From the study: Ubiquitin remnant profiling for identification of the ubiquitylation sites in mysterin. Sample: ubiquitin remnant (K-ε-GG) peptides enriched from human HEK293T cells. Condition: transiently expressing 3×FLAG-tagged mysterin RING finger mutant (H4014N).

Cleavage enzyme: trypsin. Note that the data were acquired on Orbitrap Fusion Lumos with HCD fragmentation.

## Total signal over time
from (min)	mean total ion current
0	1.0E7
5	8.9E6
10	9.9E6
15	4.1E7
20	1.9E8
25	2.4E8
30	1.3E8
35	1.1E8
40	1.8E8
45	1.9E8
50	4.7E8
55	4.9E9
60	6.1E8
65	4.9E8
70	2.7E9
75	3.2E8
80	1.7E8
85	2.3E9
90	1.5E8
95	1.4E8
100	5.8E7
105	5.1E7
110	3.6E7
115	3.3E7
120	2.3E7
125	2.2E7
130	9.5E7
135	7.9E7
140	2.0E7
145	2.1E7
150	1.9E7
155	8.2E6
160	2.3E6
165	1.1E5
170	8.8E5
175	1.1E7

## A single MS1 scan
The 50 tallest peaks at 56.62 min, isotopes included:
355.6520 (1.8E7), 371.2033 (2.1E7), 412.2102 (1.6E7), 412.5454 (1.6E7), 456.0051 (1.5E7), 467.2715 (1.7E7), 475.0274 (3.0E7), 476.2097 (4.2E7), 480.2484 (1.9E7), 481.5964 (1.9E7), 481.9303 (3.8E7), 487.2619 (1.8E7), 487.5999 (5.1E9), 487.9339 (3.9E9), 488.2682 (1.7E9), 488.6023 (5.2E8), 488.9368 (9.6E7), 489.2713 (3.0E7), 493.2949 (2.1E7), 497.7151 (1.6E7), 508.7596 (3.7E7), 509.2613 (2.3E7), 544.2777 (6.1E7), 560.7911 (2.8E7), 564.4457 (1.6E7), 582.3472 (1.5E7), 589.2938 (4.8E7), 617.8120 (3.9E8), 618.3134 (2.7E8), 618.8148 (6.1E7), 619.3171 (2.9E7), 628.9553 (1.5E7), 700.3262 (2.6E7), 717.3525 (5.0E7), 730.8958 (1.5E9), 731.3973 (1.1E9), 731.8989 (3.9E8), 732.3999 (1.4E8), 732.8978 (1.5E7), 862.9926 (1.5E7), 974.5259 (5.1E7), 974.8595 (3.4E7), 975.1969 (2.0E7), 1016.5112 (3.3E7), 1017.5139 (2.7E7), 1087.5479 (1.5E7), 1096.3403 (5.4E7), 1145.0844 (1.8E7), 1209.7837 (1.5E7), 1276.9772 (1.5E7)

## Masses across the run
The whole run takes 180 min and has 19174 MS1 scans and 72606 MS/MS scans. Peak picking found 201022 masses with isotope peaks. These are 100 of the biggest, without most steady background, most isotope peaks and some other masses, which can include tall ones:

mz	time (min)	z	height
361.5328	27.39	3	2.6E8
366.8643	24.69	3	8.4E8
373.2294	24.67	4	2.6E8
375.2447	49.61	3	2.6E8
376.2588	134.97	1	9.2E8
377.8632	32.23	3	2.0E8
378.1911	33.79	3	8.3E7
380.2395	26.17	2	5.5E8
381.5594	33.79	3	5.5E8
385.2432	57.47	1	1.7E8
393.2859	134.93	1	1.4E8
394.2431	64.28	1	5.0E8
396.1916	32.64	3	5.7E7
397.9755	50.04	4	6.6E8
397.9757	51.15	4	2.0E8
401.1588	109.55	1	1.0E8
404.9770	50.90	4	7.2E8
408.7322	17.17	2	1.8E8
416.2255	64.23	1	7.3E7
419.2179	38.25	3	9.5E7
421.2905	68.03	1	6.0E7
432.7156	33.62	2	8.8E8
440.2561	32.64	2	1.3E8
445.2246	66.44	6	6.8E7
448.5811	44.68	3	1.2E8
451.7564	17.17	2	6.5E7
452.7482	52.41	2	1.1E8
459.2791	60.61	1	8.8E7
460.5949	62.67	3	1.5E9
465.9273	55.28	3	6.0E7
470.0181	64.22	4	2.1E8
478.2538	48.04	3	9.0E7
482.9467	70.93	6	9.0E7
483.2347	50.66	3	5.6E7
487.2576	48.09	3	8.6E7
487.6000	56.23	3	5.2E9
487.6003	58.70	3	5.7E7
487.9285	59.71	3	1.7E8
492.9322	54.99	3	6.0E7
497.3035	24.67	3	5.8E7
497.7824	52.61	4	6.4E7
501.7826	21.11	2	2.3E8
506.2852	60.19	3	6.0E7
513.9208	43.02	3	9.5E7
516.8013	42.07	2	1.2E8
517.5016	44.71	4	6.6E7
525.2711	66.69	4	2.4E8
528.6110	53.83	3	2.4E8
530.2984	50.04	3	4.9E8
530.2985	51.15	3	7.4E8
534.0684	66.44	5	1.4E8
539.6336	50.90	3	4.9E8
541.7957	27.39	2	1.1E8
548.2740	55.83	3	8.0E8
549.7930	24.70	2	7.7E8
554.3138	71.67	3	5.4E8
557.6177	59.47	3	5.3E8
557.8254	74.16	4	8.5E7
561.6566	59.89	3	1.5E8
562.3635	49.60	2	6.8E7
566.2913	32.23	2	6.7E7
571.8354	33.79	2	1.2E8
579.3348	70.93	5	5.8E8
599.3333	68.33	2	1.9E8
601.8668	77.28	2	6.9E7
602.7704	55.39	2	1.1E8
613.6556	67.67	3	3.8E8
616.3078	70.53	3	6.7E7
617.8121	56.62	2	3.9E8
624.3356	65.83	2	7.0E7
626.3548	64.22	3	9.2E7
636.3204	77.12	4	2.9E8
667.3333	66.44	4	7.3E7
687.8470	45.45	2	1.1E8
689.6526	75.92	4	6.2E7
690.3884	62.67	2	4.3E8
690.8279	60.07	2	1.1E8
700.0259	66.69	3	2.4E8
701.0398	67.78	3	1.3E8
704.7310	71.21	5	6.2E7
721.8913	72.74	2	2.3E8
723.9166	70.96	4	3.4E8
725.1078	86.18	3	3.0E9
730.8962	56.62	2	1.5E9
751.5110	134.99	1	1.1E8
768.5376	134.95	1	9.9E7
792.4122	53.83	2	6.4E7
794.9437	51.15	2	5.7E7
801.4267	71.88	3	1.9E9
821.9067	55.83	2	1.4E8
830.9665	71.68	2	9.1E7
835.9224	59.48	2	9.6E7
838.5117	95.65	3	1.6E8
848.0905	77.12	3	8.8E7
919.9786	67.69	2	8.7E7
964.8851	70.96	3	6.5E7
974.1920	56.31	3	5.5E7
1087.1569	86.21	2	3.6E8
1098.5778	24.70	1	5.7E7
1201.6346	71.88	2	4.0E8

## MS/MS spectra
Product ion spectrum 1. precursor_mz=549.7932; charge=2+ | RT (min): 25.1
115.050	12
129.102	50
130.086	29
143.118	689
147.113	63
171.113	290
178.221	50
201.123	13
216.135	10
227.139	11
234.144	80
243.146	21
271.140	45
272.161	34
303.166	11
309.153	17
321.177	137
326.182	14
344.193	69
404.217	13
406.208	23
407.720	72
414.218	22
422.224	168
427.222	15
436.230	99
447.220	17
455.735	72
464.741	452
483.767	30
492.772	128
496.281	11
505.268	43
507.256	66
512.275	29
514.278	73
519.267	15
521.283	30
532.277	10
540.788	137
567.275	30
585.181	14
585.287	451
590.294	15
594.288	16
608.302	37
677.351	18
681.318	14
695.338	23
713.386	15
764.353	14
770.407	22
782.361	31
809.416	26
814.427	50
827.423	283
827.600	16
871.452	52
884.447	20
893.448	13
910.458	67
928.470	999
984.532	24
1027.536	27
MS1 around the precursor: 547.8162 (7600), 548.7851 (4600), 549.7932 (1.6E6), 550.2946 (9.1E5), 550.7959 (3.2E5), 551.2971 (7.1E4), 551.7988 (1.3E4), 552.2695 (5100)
ID: AVTK(gg)YTSSK
Confidence: 99%
Peak annotations:
  147.11 y1
  234.14 y2
  321.18 y3
  422.22 y4
  585.29 y5
  827.42 y6
  414.22 y6 2+
  928.47 y7
  464.74 y7 2+
  1027.54 y8
  514.28 y8 2+
  171.11 b2
  272.16 b3
  129.10 y1-H2O
  130.09 y1-NH3
  216.14 y2-H2O
  303.17 y3-H2O
  404.22 y4-H2O
  567.28 y5-H2O
  809.42 y6-H2O
  910.46 y7-H2O
  455.74 y7-H2O 2+
  505.27 y8-H2O 2+
  143.12 a2
  540.79 prec-H2O 2+
  201.12 internal-VT
  326.18 internal-TK(gg)-H2O
  344.19 internal-TK(gg)
  406.21 internal-K(gg)Y
  507.26 internal-TK(gg)Y
  594.29 internal-K(gg)YTS
  608.30 internal-TK(gg)YT

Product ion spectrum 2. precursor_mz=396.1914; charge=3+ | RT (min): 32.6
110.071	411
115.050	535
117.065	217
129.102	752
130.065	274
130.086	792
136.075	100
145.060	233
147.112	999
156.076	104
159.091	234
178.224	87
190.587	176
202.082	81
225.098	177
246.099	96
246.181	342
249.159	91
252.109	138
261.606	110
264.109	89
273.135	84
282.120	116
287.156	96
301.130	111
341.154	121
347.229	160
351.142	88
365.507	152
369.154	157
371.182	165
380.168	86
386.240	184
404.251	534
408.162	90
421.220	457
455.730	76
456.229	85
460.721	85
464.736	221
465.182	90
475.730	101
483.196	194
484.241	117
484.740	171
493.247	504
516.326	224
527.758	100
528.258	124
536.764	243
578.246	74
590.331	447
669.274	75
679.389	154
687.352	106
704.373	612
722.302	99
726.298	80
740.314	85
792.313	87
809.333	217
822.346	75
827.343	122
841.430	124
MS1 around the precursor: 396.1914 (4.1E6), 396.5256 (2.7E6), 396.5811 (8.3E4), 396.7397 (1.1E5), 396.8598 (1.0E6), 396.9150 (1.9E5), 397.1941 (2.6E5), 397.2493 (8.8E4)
ID: GGSGSHNWGTVK
Confidence: 99%
Peak annotations:
  147.11 y1
  246.18 y2
  347.23 y3
  404.25 y4
  590.33 y5
  704.37 y6
  841.43 y7
  421.22 y7 2+
  464.74 y8 2+
  493.25 y9 2+
  536.76 y10 2+
  115.05 b2
  202.08 b3
  483.20 b6
  129.10 y1-H2O
  130.09 y1-NH3
  386.24 y4-H2O
  287.16 y5-NH3 2+
  687.35 y6-NH3
  455.73 y8-H2O 2+
  484.24 y9-H2O 2+
  527.76 y10-H2O 2+
  465.18 b6-H2O
  117.07 internal-GS-CO
  145.06 internal-GS
  225.10 internal-SH
  252.11 internal-HN
  264.11 internal-GSH-H2O
  273.14 internal-NW-CO
  282.12 internal-GSH
  301.13 internal-NW
  369.15 internal-SGSH
  110.07 immonium H
  159.09 immonium W
  456.23 y8-H2O 2+ isotope
  528.26 y10-H2O 2+ isotope

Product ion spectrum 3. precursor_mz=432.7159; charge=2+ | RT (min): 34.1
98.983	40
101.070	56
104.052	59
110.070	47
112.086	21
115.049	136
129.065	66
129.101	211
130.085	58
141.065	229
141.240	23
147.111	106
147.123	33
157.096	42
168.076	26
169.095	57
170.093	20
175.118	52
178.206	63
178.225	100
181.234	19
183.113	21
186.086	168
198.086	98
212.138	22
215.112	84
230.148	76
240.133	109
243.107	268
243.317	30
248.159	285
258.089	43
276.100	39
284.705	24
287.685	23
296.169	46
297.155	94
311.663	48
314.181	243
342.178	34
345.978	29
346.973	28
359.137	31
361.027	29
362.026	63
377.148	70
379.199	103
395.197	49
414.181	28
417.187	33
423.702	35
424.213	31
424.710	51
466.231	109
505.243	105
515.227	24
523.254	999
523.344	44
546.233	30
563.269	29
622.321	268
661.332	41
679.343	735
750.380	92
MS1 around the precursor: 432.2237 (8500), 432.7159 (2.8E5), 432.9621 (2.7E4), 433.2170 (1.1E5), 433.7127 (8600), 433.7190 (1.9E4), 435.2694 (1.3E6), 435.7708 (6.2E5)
ID: GGAGVGSMTK
Confidence: 99%
Peak annotations:
  147.11 y1
  248.16 y2
  379.20 y3
  466.23 y4
  523.25 y5
  622.32 y6
  311.66 y6 2+
  679.34 y7
  750.38 y8
  115.05 b2
  186.09 b3
  243.11 b4
  342.18 b5
  129.10 y1-H2O
  130.09 y1-NH3
  230.15 y2-H2O
  505.24 y5-H2O
  661.33 y7-H2O
  395.20 y9-H2O 2+
  168.08 b3-H2O
  215.11 a4
  314.18 a5
  423.70 prec-H2O 2+
  101.07 internal-GA-CO
  129.07 internal-GA
  157.10 internal-GV
  258.09 internal-GSM-H2O
  276.10 internal-GSM
  377.15 internal-GSMT
  104.05 immonium M

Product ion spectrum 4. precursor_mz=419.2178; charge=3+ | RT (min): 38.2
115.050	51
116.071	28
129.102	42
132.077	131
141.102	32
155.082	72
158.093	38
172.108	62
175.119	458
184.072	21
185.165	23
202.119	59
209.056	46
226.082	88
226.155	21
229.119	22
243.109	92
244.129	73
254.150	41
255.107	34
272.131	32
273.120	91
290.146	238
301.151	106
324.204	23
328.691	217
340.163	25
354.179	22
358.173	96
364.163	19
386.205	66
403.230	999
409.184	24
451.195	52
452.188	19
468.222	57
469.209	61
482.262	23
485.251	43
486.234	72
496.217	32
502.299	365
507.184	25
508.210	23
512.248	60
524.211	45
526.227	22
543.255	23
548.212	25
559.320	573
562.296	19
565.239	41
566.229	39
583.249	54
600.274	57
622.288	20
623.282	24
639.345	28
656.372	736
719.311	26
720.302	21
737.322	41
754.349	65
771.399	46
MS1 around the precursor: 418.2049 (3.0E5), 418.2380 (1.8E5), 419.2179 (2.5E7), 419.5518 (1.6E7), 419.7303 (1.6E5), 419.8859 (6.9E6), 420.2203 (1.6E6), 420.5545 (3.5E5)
ID: NQK(gg)DPGVLDR
Confidence: 99%
Peak annotations:
  175.12 y1
  290.15 y2
  403.23 y3
  202.12 y3 2+
  502.30 y4
  559.32 y5
  656.37 y6
  328.69 y6 2+
  771.40 y7
  386.21 y7 2+
  243.11 b2
  485.25 b3
  600.27 b4
  754.35 b6
  158.09 y1-NH3
  273.12 y2-NH3
  639.35 y6-NH3
  562.30 y9-H2O 2+
  226.08 b2-NH3
  468.22 b3-NH3
  583.25 b4-NH3
  340.16 b5-H2O 2+
  737.32 b6-NH3
  155.08 internal-PG
  229.12 internal-LD
  254.15 internal-PGV
  358.17 internal-K(gg)D
  482.26 internal-PGVLD
  486.23 internal-QK(gg)D
  512.25 internal-K(gg)DPG

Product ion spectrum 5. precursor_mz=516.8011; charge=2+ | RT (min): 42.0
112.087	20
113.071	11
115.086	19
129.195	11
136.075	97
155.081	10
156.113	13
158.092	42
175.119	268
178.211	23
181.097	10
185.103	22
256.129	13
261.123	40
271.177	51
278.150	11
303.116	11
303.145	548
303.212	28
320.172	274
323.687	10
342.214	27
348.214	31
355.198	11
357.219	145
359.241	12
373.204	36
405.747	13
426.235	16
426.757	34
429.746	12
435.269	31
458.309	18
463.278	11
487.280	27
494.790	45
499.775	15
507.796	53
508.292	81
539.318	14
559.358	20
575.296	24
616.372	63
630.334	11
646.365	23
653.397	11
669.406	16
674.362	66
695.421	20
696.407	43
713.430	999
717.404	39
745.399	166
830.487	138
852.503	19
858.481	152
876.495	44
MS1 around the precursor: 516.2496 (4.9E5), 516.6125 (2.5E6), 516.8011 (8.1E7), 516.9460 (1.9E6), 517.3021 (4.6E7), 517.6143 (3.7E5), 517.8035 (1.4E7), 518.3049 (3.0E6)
ID: YRPGTVALR
Confidence: 99%
Peak annotations:
  175.12 y1
  359.24 y3
  458.31 y4
  559.36 y5
  616.37 y6
  713.43 y7
  357.22 y7 2+
  435.27 y8 2+
  320.17 b2
  575.30 b5
  674.36 b6
  745.40 b7
  373.20 b7 2+
  858.48 b8
  429.75 b8 2+
  158.09 y1-NH3
  271.18 y2-NH3
  342.21 y3-NH3
  695.42 y7-H2O
  696.41 y7-NH3
  348.21 y7-H2O 2+
  852.50 y8-NH3
  426.76 y8-NH3 2+
  303.15 b2-NH3
  646.37 a6
  717.40 a7
  830.49 a8
  507.80 prec-H2O 2+
  508.29 prec-NH3 2+
  155.08 internal-PG
  256.13 internal-PGT
  355.20 internal-PGTV
  426.24 internal-PGTVA
  539.32 internal-PGTVAL
  112.09 immonium R-NH3
  136.08 immonium Y

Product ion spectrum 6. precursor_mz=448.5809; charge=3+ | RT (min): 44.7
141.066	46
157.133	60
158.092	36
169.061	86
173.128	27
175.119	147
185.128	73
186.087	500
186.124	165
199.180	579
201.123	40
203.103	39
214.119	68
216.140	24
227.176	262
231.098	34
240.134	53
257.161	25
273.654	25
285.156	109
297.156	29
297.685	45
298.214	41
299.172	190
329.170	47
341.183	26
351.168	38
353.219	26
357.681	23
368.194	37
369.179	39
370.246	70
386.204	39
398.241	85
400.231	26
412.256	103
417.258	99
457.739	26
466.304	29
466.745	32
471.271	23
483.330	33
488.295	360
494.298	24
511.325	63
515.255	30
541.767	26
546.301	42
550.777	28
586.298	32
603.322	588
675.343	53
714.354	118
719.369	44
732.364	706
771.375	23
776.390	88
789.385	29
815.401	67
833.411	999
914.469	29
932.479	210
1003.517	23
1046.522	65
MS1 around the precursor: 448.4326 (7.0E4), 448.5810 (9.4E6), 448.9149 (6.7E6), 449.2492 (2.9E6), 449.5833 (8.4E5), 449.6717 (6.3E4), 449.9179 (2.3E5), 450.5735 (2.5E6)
ID: ILANVTEDAK(gg)R
Confidence: 99%
Peak annotations:
  175.12 y1
  417.26 y2
  488.30 y3
  603.32 y4
  732.36 y5
  833.41 y6
  932.48 y7
  466.75 y7 2+
  1046.52 y8
  227.18 b2
  298.21 b3
  412.26 b4
  511.33 b5
  158.09 y1-NH3
  400.23 y2-NH3
  471.27 y3-NH3
  586.30 y4-NH3
  714.35 y5-H2O
  357.68 y5-H2O 2+
  815.40 y6-H2O
  914.47 y7-H2O
  457.74 y7-H2O 2+
  515.26 y8-NH3 2+
  494.30 b5-NH3
  199.18 a2
  483.33 a5
  157.13 internal-LA-CO
  173.13 internal-VT-CO
  185.13 internal-LA
  186.09 internal-AN
  186.12 internal-NV-CO
  201.12 internal-VT
  203.10 internal-TE-CO
  214.12 internal-NV
  231.10 internal-TE
  285.16 internal-ANV
  299.17 internal-LAN
  386.20 internal-ANVT
  398.24 internal-LANV

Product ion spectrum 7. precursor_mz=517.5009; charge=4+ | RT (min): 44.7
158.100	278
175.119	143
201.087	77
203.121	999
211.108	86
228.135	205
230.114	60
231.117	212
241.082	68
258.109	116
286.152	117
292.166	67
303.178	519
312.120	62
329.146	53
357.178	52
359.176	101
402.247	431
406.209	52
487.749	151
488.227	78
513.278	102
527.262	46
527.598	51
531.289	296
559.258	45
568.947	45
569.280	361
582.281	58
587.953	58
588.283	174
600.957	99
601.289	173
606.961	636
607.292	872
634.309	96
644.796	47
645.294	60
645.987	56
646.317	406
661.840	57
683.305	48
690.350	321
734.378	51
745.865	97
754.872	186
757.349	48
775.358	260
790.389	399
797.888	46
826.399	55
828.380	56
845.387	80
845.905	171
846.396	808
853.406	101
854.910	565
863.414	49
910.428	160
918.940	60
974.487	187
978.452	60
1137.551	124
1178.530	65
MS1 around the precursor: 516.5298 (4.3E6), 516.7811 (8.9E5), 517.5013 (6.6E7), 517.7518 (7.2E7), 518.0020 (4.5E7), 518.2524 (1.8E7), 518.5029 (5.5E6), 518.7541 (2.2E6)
ID: MVQEAEK(gg)YKAEDEVQR
Confidence: 99%
Peak annotations:
  175.12 y1
  303.18 y2
  402.25 y3
  531.29 y4
  646.32 y5
  775.36 y6
  846.40 y7
  974.49 y8
  487.75 y8 2+
  1137.55 y9
  569.28 y9 2+
  690.35 y10 2+
  754.87 y11 2+
  790.39 y12 2+
  527.26 y12 3+
  854.91 y13 2+
  918.94 y14 2+
  645.99 y15 3+
  231.12 b2
  359.18 b3
  559.26 b5
  286.15 y2-NH3
  513.28 y4-H2O
  757.35 y6-H2O
  828.38 y7-H2O
  745.87 y11-H2O 2+
  845.91 y13-H2O 2+
  910.43 y14-NH3 2+
  203.12 a2
  201.09 internal-EA
  228.14 internal-VQ
  230.11 internal-QE-CO
  258.11 internal-QE
  292.17 internal-YK
  329.15 internal-QEA
  357.18 internal-VQE
  406.21 internal-K(gg)Y
  527.60 y12 3+ isotope

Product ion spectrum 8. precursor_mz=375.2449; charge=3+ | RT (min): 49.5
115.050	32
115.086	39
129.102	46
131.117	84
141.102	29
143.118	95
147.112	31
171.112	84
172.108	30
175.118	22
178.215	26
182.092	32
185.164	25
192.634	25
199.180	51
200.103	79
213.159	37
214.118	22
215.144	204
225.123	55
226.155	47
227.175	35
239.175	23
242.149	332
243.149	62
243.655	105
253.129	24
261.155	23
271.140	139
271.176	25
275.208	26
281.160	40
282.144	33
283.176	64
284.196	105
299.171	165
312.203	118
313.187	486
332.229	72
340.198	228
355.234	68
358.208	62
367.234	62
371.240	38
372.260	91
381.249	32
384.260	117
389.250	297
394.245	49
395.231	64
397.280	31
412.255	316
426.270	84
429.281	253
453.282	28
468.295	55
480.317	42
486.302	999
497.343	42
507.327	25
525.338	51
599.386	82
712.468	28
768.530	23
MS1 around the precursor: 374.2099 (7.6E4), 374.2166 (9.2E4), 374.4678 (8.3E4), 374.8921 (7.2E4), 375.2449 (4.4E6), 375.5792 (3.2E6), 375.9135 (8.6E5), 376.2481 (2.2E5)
ID: IQAVLLPK(gg)K
Confidence: 95%
Peak annotations:
  147.11 y1
  389.25 y2
  486.30 y3
  243.66 y3 2+
  599.39 y4
  712.47 y5
  242.15 b2
  313.19 b3
  412.26 b4
  525.34 b5
  129.10 y1-H2O
  371.24 y2-H2O
  468.30 y3-H2O
  225.12 b2-NH3
  394.25 b4-H2O
  395.23 b4-NH3
  507.33 b5-H2O
  384.26 a4
  497.34 a5
  143.12 internal-AV-CO
  171.11 internal-AV
  172.11 internal-QA-CO
  185.16 internal-VL-CO
  199.18 internal-LL-CO
  200.10 internal-QA
  213.16 internal-VL
  227.18 internal-LL
  284.20 internal-AVL
  299.17 internal-QAV
  312.20 internal-PK(gg)-CO
  340.20 internal-PK(gg)
  397.28 internal-AVLL
  453.28 internal-LPK(gg)

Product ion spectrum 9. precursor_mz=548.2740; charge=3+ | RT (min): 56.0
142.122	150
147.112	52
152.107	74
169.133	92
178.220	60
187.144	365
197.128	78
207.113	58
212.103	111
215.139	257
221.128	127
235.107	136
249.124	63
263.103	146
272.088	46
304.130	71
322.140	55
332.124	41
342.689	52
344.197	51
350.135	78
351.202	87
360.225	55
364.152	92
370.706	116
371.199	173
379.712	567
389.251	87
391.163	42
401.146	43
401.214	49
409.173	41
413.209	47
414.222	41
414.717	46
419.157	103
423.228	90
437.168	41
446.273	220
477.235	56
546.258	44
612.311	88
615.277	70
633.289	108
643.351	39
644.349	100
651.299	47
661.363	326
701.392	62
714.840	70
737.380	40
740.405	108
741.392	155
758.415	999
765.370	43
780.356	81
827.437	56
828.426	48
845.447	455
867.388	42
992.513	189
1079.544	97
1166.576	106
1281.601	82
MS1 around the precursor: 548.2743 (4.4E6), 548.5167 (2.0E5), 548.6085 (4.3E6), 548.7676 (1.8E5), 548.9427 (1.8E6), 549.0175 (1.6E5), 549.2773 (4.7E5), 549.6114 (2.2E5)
ID: LTFDSSFSPNTGK(gg)K
Confidence: 99%
Peak annotations:
  147.11 y1
  389.25 y2
  446.27 y3
  661.36 y5
  758.42 y6
  379.71 y6 2+
  845.45 y7
  423.23 y7 2+
  992.51 y8
  1079.54 y9
  1166.58 y10
  1281.60 y11
  714.84 y12 2+
  765.37 y13 2+
  215.14 b2
  477.24 b4
  651.30 b6
  643.35 y5-H2O
  740.41 y6-H2O
  741.39 y6-NH3
  370.71 y6-H2O 2+
  371.20 y6-NH3 2+
  827.44 y7-H2O
  828.43 y7-NH3
  414.22 y7-H2O 2+
  414.72 y7-NH3 2+
  197.13 b2-H2O
  344.20 b3-H2O
  546.26 b5-H2O
  633.29 b6-H2O
  780.36 b7-H2O
  867.39 b8-H2O
  187.14 a2
  207.11 internal-SF-CO
  212.10 internal-PN
  221.13 internal-TF-CO
  235.11 internal-SF
  249.12 internal-TF
  263.10 internal-FD
  304.13 internal-SSF-H2O
  322.14 internal-SSF
  332.12 internal-FDS-H2O
  350.14 internal-FDS
  364.15 internal-TFD
  401.21 internal-TGK(gg)
  409.17 internal-SSFS
  437.17 internal-FDSS
  612.31 internal-PNTGK(gg)

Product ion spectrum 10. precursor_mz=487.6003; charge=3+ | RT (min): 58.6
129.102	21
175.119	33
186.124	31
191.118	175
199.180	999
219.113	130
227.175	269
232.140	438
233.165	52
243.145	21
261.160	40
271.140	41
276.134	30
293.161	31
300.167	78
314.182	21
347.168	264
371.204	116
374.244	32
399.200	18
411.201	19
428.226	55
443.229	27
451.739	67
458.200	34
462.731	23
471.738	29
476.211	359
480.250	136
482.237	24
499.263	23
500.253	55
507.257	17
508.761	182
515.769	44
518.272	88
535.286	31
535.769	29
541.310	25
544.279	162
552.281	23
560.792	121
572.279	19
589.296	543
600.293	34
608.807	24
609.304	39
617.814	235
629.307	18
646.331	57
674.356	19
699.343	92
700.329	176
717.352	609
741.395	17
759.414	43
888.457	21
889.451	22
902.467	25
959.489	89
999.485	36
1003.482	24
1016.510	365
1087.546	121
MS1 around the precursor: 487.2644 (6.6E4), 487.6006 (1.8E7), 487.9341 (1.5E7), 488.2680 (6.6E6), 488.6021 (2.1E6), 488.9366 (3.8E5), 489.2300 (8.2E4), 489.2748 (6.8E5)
ID: LIFAGK(gg)QLEDGR
Confidence: 99%
Peak annotations:
  175.12 y1
  232.14 y2
  347.17 y3
  476.21 y4
  589.30 y5
  717.35 y6
  959.49 y7
  480.25 y7 2+
  1016.51 y8
  508.76 y8 2+
  1087.55 y9
  544.28 y9 2+
  617.81 y10 2+
  674.36 y11 2+
  227.18 b2
  374.24 b3
  458.20 y4-H2O
  699.34 y6-H2O
  700.33 y6-NH3
  471.74 y7-NH3 2+
  999.49 y8-NH3
  535.77 y9-NH3 2+
  608.81 y10-H2O 2+
  609.30 y10-NH3 2+
  199.18 a2
  191.12 internal-FA-CO
  219.11 internal-FA
  233.17 internal-IF-CO
  261.16 internal-IF
  276.13 internal-FAG
  300.17 internal-GK(gg)
  371.20 internal-K(gg)Q
  428.23 internal-GK(gg)Q
  499.26 internal-AGK(gg)Q
  518.27 internal-FAGK(gg)
  541.31 internal-GK(gg)QL

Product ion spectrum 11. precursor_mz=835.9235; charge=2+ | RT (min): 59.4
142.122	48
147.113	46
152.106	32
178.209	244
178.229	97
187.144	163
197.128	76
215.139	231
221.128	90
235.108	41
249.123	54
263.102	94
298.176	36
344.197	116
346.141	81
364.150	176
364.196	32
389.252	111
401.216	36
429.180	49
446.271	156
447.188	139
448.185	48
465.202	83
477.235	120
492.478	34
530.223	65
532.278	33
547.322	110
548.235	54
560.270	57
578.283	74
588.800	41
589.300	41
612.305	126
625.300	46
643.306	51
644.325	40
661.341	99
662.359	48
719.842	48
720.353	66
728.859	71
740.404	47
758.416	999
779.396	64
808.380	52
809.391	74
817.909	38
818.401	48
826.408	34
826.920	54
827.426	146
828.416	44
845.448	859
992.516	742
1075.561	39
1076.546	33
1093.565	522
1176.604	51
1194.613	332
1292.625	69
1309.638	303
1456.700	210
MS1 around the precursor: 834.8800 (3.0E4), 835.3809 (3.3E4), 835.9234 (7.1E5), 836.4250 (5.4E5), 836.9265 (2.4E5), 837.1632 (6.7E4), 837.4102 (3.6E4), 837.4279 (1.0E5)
ID: LTFDTTFSPNTGK(gg)K
Confidence: 99%
Peak annotations:
  147.11 y1
  389.25 y2
  446.27 y3
  547.32 y4
  758.42 y6
  845.45 y7
  992.52 y8
  1093.57 y9
  1194.61 y10
  1309.64 y11
  1456.70 y12
  728.86 y12 2+
  215.14 b2
  477.24 b4
  578.28 b5
  740.40 y6-H2O
  828.42 y7-NH3
  1075.56 y9-H2O
  1076.55 y9-NH3
  1176.60 y10-H2O
  588.80 y10-H2O 2+
  589.30 y10-NH3 2+
  1292.63 y11-NH3
  197.13 b2-H2O
  344.20 b3-H2O
  560.27 b5-H2O
  187.14 a2
  826.92 prec-H2O 2+
  221.13 internal-TF-CO
  235.11 internal-FS
  249.12 internal-TF
  263.10 internal-FD
  346.14 internal-TFD-H2O
  364.15 internal-TFD
  401.22 internal-TGK(gg)
  465.20 internal-TFDT

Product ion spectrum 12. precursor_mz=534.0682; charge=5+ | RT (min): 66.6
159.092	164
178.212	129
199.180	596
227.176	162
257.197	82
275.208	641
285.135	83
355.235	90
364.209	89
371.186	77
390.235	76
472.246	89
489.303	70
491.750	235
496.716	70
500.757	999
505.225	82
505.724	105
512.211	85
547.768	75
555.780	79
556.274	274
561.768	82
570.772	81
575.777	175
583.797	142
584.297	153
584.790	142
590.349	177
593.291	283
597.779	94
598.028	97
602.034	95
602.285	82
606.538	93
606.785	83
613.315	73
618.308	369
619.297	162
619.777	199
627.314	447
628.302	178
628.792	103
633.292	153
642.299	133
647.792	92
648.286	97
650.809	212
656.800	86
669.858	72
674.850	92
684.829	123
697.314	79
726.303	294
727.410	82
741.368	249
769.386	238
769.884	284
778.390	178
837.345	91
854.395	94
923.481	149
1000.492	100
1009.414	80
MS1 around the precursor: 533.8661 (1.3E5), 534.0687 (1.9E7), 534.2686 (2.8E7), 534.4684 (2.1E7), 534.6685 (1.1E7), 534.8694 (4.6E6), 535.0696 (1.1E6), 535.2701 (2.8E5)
ID: LIQFHFHWGSLDGQGSEHTVDKK
Confidence: 99%
Peak annotations:
  275.21 y2
  390.24 y3
  489.30 y4
  590.35 y5
  727.41 y6
  364.21 y6 2+
  472.25 y8 2+
  500.76 y9 2+
  593.29 y11 2+
  650.81 y12 2+
  227.18 b2
  355.24 b3
  923.48 b7
  583.80 b9 2+
  627.31 b10 2+
  741.37 b12 2+
  769.88 b13 2+
  556.27 b14 3+
  257.20 y2-H2O
  491.75 y9-H2O 2+
  555.78 y10-H2O 2+
  584.30 y11-H2O 2+
  642.30 y12-NH3 2+
  618.31 b10-H2O 2+
  674.85 b11-H2O 2+
  199.18 a2
  285.14 internal-FH
  159.09 immonium W

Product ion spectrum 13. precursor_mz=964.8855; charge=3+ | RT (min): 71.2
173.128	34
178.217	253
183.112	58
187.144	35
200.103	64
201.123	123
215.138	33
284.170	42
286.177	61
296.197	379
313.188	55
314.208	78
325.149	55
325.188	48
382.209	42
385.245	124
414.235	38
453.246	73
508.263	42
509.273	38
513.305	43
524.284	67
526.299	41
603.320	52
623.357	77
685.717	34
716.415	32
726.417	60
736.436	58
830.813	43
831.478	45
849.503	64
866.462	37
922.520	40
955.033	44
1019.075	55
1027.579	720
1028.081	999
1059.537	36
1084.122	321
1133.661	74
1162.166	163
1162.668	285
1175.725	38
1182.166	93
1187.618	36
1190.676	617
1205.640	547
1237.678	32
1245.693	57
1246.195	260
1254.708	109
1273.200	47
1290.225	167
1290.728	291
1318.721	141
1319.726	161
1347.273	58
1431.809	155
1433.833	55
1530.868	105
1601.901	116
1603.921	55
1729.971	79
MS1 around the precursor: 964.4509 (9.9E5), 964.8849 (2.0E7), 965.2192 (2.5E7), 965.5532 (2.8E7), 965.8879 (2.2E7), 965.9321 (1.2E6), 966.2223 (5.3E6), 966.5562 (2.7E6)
ID: VTIAQGGVLPNIQAVLLPK(gg)KTESHHK
Confidence: 70%
Alternative assignments: VTIAQGGVLPNIQAVLLPKK(gg)TESHHK, 30%
Peak annotations, taking the likeliest candidate:
  284.17 y2
  508.26 y4
  1205.64 y9
  603.32 y9 2+
  1318.72 y10
  1431.81 y11
  1530.87 y12
  1601.90 y13
  1729.97 y14
  1027.58 y17 2+
  1084.12 y18 2+
  1133.66 y19 2+
  1162.17 y20 2+
  1190.68 y21 2+
  1254.71 y22 2+
  1290.23 y23 2+
  201.12 b2
  314.21 b3
  385.25 b4
  513.31 b5
  726.42 b8
  1187.62 y9-H2O
  1019.08 y17-NH3 2+
  1182.17 y21-NH3 2+
  1245.69 y22-H2O 2+
  1246.20 y22-NH3 2+
  183.11 b2-H2O
  296.20 b3-H2O
  173.13 a2
  187.14 internal-TI-CO
  200.10 internal-AQ
  215.14 internal-TI
  286.18 internal-TIA
  313.19 internal-IAQ
  325.19 internal-LPN
  414.24 internal-TIAQ
  453.25 internal-PNIQ
  524.28 internal-PNIQA
  1028.08 y17 2+ isotope
  1162.67 y20 2+ isotope
  1290.73 y23 2+ isotope
  1319.73 y10 isotope

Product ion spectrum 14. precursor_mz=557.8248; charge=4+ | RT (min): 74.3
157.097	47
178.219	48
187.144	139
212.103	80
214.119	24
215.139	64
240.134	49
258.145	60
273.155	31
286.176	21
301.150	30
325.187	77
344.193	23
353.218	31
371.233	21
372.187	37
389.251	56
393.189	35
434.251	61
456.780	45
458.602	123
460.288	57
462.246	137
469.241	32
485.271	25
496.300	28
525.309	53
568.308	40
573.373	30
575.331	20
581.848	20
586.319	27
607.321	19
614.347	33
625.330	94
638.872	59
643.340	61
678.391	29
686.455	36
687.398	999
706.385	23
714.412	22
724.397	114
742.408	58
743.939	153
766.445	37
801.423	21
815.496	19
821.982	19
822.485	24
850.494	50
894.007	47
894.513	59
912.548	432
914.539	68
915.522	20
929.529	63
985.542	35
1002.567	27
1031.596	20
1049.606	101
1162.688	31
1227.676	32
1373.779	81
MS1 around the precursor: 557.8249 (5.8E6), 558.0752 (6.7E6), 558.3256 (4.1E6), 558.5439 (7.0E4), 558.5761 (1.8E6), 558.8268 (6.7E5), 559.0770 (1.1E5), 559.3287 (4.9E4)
ID: GVTIASGGVLPNIHPELLAK(gg)K
Confidence: 99%
Peak annotations:
  389.25 y2
  460.29 y3
  573.37 y4
  686.46 y5
  815.50 y6
  912.55 y7
  456.78 y7 2+
  1049.61 y8
  525.31 y8 2+
  1162.69 y9
  581.85 y9 2+
  638.87 y10 2+
  1373.78 y11
  687.40 y11 2+
  458.60 y11 3+
  743.94 y12 2+
  496.30 y12 3+
  821.98 y14 2+
  850.49 y15 2+
  894.01 y16 2+
  929.53 y17 2+
  157.10 b2
  258.15 b3
  371.23 b4
  586.32 b7
  643.34 b8
  742.41 b9
  1031.60 y8-H2O
  678.39 y11-H2O 2+
  240.13 b3-H2O
  353.22 b4-H2O
  568.31 b7-H2O
  625.33 b8-H2O
  724.40 b9-H2O
  714.41 a9
  187.14 internal-TI-CO
  212.10 internal-PN
  214.12 internal-GGV
  215.14 internal-TI
  286.18 internal-TIA
  301.15 internal-SGGV
  325.19 internal-LPN
  462.25 internal-PNIH
  766.45 internal-PELLAK(gg)
  822.49 y14 2+ isotope
  894.51 y16 2+ isotope

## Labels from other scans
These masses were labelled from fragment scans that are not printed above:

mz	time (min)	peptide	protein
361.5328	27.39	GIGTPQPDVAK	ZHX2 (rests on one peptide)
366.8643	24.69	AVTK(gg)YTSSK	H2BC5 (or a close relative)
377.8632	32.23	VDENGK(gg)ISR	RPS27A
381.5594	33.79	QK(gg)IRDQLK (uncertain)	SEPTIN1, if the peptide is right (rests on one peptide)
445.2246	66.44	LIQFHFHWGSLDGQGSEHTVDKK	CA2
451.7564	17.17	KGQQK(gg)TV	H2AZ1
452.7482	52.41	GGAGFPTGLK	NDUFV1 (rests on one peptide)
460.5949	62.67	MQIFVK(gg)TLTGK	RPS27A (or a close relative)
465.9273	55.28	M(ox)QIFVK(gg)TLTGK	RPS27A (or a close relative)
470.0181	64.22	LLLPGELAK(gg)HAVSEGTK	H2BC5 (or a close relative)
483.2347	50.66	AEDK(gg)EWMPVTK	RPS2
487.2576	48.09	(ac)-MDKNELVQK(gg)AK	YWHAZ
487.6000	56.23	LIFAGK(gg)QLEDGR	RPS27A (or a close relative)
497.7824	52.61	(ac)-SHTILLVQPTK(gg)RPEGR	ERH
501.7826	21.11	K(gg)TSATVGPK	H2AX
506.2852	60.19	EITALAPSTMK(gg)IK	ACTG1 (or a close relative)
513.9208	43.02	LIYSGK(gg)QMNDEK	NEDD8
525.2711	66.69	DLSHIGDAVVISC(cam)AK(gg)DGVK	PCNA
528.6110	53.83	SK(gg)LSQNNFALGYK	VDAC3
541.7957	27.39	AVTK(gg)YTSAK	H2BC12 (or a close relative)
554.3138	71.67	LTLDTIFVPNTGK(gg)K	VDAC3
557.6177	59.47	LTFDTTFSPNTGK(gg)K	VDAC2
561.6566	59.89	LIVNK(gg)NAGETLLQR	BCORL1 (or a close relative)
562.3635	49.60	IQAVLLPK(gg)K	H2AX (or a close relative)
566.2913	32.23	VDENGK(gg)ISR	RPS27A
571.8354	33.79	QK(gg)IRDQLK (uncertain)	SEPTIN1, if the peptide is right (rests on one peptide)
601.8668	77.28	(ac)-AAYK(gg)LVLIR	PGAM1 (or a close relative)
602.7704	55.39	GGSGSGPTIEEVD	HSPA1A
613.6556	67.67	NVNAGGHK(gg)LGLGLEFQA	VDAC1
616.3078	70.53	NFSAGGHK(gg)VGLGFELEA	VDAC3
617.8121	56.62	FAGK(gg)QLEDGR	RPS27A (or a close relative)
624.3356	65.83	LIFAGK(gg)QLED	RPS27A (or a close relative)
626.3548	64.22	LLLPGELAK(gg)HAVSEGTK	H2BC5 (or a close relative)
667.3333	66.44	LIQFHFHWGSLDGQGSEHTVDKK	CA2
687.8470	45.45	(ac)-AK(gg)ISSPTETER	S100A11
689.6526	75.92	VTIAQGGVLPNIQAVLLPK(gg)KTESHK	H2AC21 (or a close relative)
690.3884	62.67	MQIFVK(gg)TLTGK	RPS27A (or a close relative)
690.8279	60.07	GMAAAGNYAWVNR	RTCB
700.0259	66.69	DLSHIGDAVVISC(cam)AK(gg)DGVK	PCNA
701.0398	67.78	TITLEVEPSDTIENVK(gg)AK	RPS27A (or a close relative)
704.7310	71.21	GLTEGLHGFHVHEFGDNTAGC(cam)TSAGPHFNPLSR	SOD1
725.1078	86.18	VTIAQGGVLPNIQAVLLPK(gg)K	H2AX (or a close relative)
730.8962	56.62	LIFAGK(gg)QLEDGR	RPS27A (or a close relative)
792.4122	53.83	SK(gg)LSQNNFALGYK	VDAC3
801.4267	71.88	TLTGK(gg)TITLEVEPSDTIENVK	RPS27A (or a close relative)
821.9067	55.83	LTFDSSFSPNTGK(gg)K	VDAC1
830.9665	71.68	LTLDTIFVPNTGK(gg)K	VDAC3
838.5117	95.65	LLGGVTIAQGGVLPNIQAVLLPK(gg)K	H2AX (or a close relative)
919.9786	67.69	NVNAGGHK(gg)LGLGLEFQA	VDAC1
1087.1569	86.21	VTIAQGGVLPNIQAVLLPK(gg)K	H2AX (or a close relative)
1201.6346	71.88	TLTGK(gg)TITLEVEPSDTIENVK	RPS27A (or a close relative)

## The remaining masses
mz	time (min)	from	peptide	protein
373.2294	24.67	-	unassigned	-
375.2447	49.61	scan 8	IQAVLLPK(gg)K	H2AX (or a close relative)
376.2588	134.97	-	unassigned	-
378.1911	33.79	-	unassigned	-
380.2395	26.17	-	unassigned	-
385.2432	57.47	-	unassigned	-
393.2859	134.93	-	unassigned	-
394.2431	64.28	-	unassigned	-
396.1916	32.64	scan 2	GGSGSHNWGTVK	SERBP1
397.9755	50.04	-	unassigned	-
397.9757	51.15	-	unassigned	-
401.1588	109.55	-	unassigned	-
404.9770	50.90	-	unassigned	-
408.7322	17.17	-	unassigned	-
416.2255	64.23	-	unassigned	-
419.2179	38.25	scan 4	NQK(gg)DPGVLDR	S100A11
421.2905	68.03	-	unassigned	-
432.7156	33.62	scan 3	GGAGVGSMTK	RPS19
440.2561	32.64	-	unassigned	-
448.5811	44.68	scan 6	ILANVTEDAK(gg)R	RNF213
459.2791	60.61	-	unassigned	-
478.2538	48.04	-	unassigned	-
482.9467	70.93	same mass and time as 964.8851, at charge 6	VTIAQGGVLPNIQAVLLPK(gg)KTESHHK (site uncertain)	H2AC7 (or a close relative)
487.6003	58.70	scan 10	LIFAGK(gg)QLEDGR	RPS27A (or a close relative)
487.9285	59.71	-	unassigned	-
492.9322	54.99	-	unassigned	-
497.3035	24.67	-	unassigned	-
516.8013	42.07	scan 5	YRPGTVALR	H3C15 (or a close relative)
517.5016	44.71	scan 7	MVQEAEK(gg)YKAEDEVQR	HSPA1A
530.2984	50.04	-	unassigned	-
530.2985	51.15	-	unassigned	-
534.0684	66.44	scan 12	LIQFHFHWGSLDGQGSEHTVDKK	CA2
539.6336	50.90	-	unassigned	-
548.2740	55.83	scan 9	LTFDSSFSPNTGK(gg)K	VDAC1
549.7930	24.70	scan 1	AVTK(gg)YTSSK	H2BC5 (or a close relative)
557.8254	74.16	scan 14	GVTIASGGVLPNIHPELLAK(gg)K	MACROH2A1
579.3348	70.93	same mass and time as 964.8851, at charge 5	VTIAQGGVLPNIQAVLLPK(gg)KTESHHK (site uncertain)	H2AC7 (or a close relative)
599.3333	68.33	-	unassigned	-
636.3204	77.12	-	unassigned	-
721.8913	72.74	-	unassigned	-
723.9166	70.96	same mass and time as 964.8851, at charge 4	VTIAQGGVLPNIQAVLLPK(gg)KTESHHK (site uncertain)	H2AC7 (or a close relative)
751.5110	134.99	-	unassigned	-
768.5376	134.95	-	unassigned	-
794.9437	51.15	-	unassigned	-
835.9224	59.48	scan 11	LTFDTTFSPNTGK(gg)K	VDAC2
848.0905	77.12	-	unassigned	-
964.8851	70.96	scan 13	VTIAQGGVLPNIQAVLLPK(gg)KTESHHK (site uncertain)	H2AC7 (or a close relative)
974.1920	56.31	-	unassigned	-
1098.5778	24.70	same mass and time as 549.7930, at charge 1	AVTK(gg)YTSSK	H2BC5 (or a close relative)

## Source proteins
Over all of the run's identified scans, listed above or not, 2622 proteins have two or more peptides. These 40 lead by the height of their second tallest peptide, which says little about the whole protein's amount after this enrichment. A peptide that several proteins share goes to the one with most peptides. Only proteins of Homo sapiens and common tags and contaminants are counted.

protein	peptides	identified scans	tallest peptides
Ubiquitin-ribosomal protein eS31 fusion protein (RPS27A, P62979)	57	678	5.2E9 2.1E9 1.9E9
Non-selective voltage-gated ion channel VDAC1 (VDAC1, P21796)	30	137	8.0E8 3.8E8 2.7E7
Histone H2AX (H2AX, P16104)	31	159	3.0E9 2.6E8 2.3E8
Non-selective voltage-gated ion channel VDAC3 (VDAC3, Q9Y277)	17	153	5.4E8 2.4E8 6.7E7
Histone H2B type 1-D (H2BC5, P58876)	21	71	8.4E8 2.1E8 6.2E7
Protein S100-A11 (S100A11, P31949)	8	22	1.1E8 9.5E7 1.0E7
Heat shock 70 kDa protein 1A (HSPA1A, P0DMV8)	44	97	1.1E8 9.3E7 6.6E7
E3 ubiquitin-protein ligase RNF213 (RNF213, Q63HN8)	278	693	1.2E8 5.1E7 3.0E7
Histone H3.2 (H3C15, Q71DI3)	17	30	1.2E8 4.2E7 2.9E7
Carbonic anhydrase 2 (CA2, P00918)	17	78	1.4E8 3.8E7 8.6E6
Tubulin alpha-1A chain (TUBA1A, Q71U36) (or a close relative)	33	124	3.8E7 3.6E7 3.4E7
Ubiquitin-conjugating enzyme E2 N (UBE2N, P61088)	8	21	3.7E7 3.3E7 1.2E6
Mitochondrial import receptor subunit TOM40 homolog (TOMM40, O96008)	11	37	4.3E7 3.1E7 2.0E7
Proteasomal ubiquitin receptor ADRM1 (ADRM1, Q16186)	10	20	3.0E7 3.0E7 6.7E6
Small ribosomal subunit protein uS10 (RPS20, P60866)	6	16	4.8E7 2.8E7 2.5E7
Tubulin beta chain (TUBB, P07437)	30	95	5.1E7 2.5E7 1.9E7
Serine protease 1 (PRSS1, P00760, Bos taurus), a common contaminant	8	18	5.4E7 2.5E7 1.7E7
Actin, cytoplasmic 2 (ACTG1, P63261)	31	108	6.0E7 2.4E7 2.4E7
Fatty acid synthase (FASN, P49327)	75	131	2.8E7 2.3E7 1.6E7
Non-selective voltage-gated ion channel VDAC2 (VDAC2, P45880)	20	124	5.3E8 2.3E7 1.8E7
Eukaryotic initiation factor 4A-I (EIF4A1, P60842)	32	109	3.1E7 2.3E7 1.7E7
Ubiquitin-like protein NEDD8 (NEDD8, Q15843)	12	41	9.5E7 2.3E7 1.1E7
SERPINE1 mRNA-binding protein 1 (SERBP1, Q8NC51)	13	24	5.7E7 2.3E7 5.8E5
Elongation factor 1-alpha 1 (EEF1A1, P68104) (or a close relative)	42	282	2.7E7 2.1E7 1.7E7
Small ubiquitin-related modifier 2 (SUMO2, P61956)	10	31	3.3E7 2.0E7 2.0E7
Histone H1.4 (H1-4, P10412)	30	58	2.7E7 1.7E7 1.6E7
Small ribosomal subunit protein uS5 (RPS2, P15880)	22	44	5.6E7 1.7E7 1.3E7
Large ribosomal subunit protein uL10 (RPLP0, P05388)	20	50	1.6E7 1.6E7 4.6E6
Heterogeneous nuclear ribonucleoprotein D0 (HNRNPD, Q14103)	14	20	1.7E7 1.6E7 7.2E6
14-3-3 protein epsilon (YWHAE, P62258)	21	39	1.5E7 1.5E7 2.4E6
Core histone macro-H2A.1 (MACROH2A1, O75367)	17	49	8.5E7 1.4E7 1.3E7
Small ribosomal subunit protein eS10 (RPS10, P46783)	13	43	4.7E7 1.4E7 6.0E6
Histone H1.2 (H1-2, P16403)	10	15	1.6E7 1.4E7 3.1E6
Poly [ADP-ribose] polymerase 1 (PARP1, P09874)	91	165	1.5E7 1.3E7 1.2E7
Non-POU domain-containing octamer-binding protein (NONO, Q15233)	33	73	1.8E7 1.3E7 1.2E7
E3 ubiquitin-protein ligase ARIH1 (ARIH1, Q9Y4X5)	7	20	1.6E7 1.3E7 9.0E5
L-lactate dehydrogenase B chain (LDHB, P07195)	14	22	2.4E7 1.2E7 2.5E6
Heterogeneous nuclear ribonucleoprotein A1 (HNRNPA1, P09651)	28	92	1.2E7 1.1E7 7.8E6
Transitional endoplasmic reticulum ATPase (VCP, P55072)	31	56	1.5E7 1.1E7 1.1E7
Proliferating cell nuclear antigen (PCNA, P12004)	13	43	2.4E8 1.1E7 2.4E6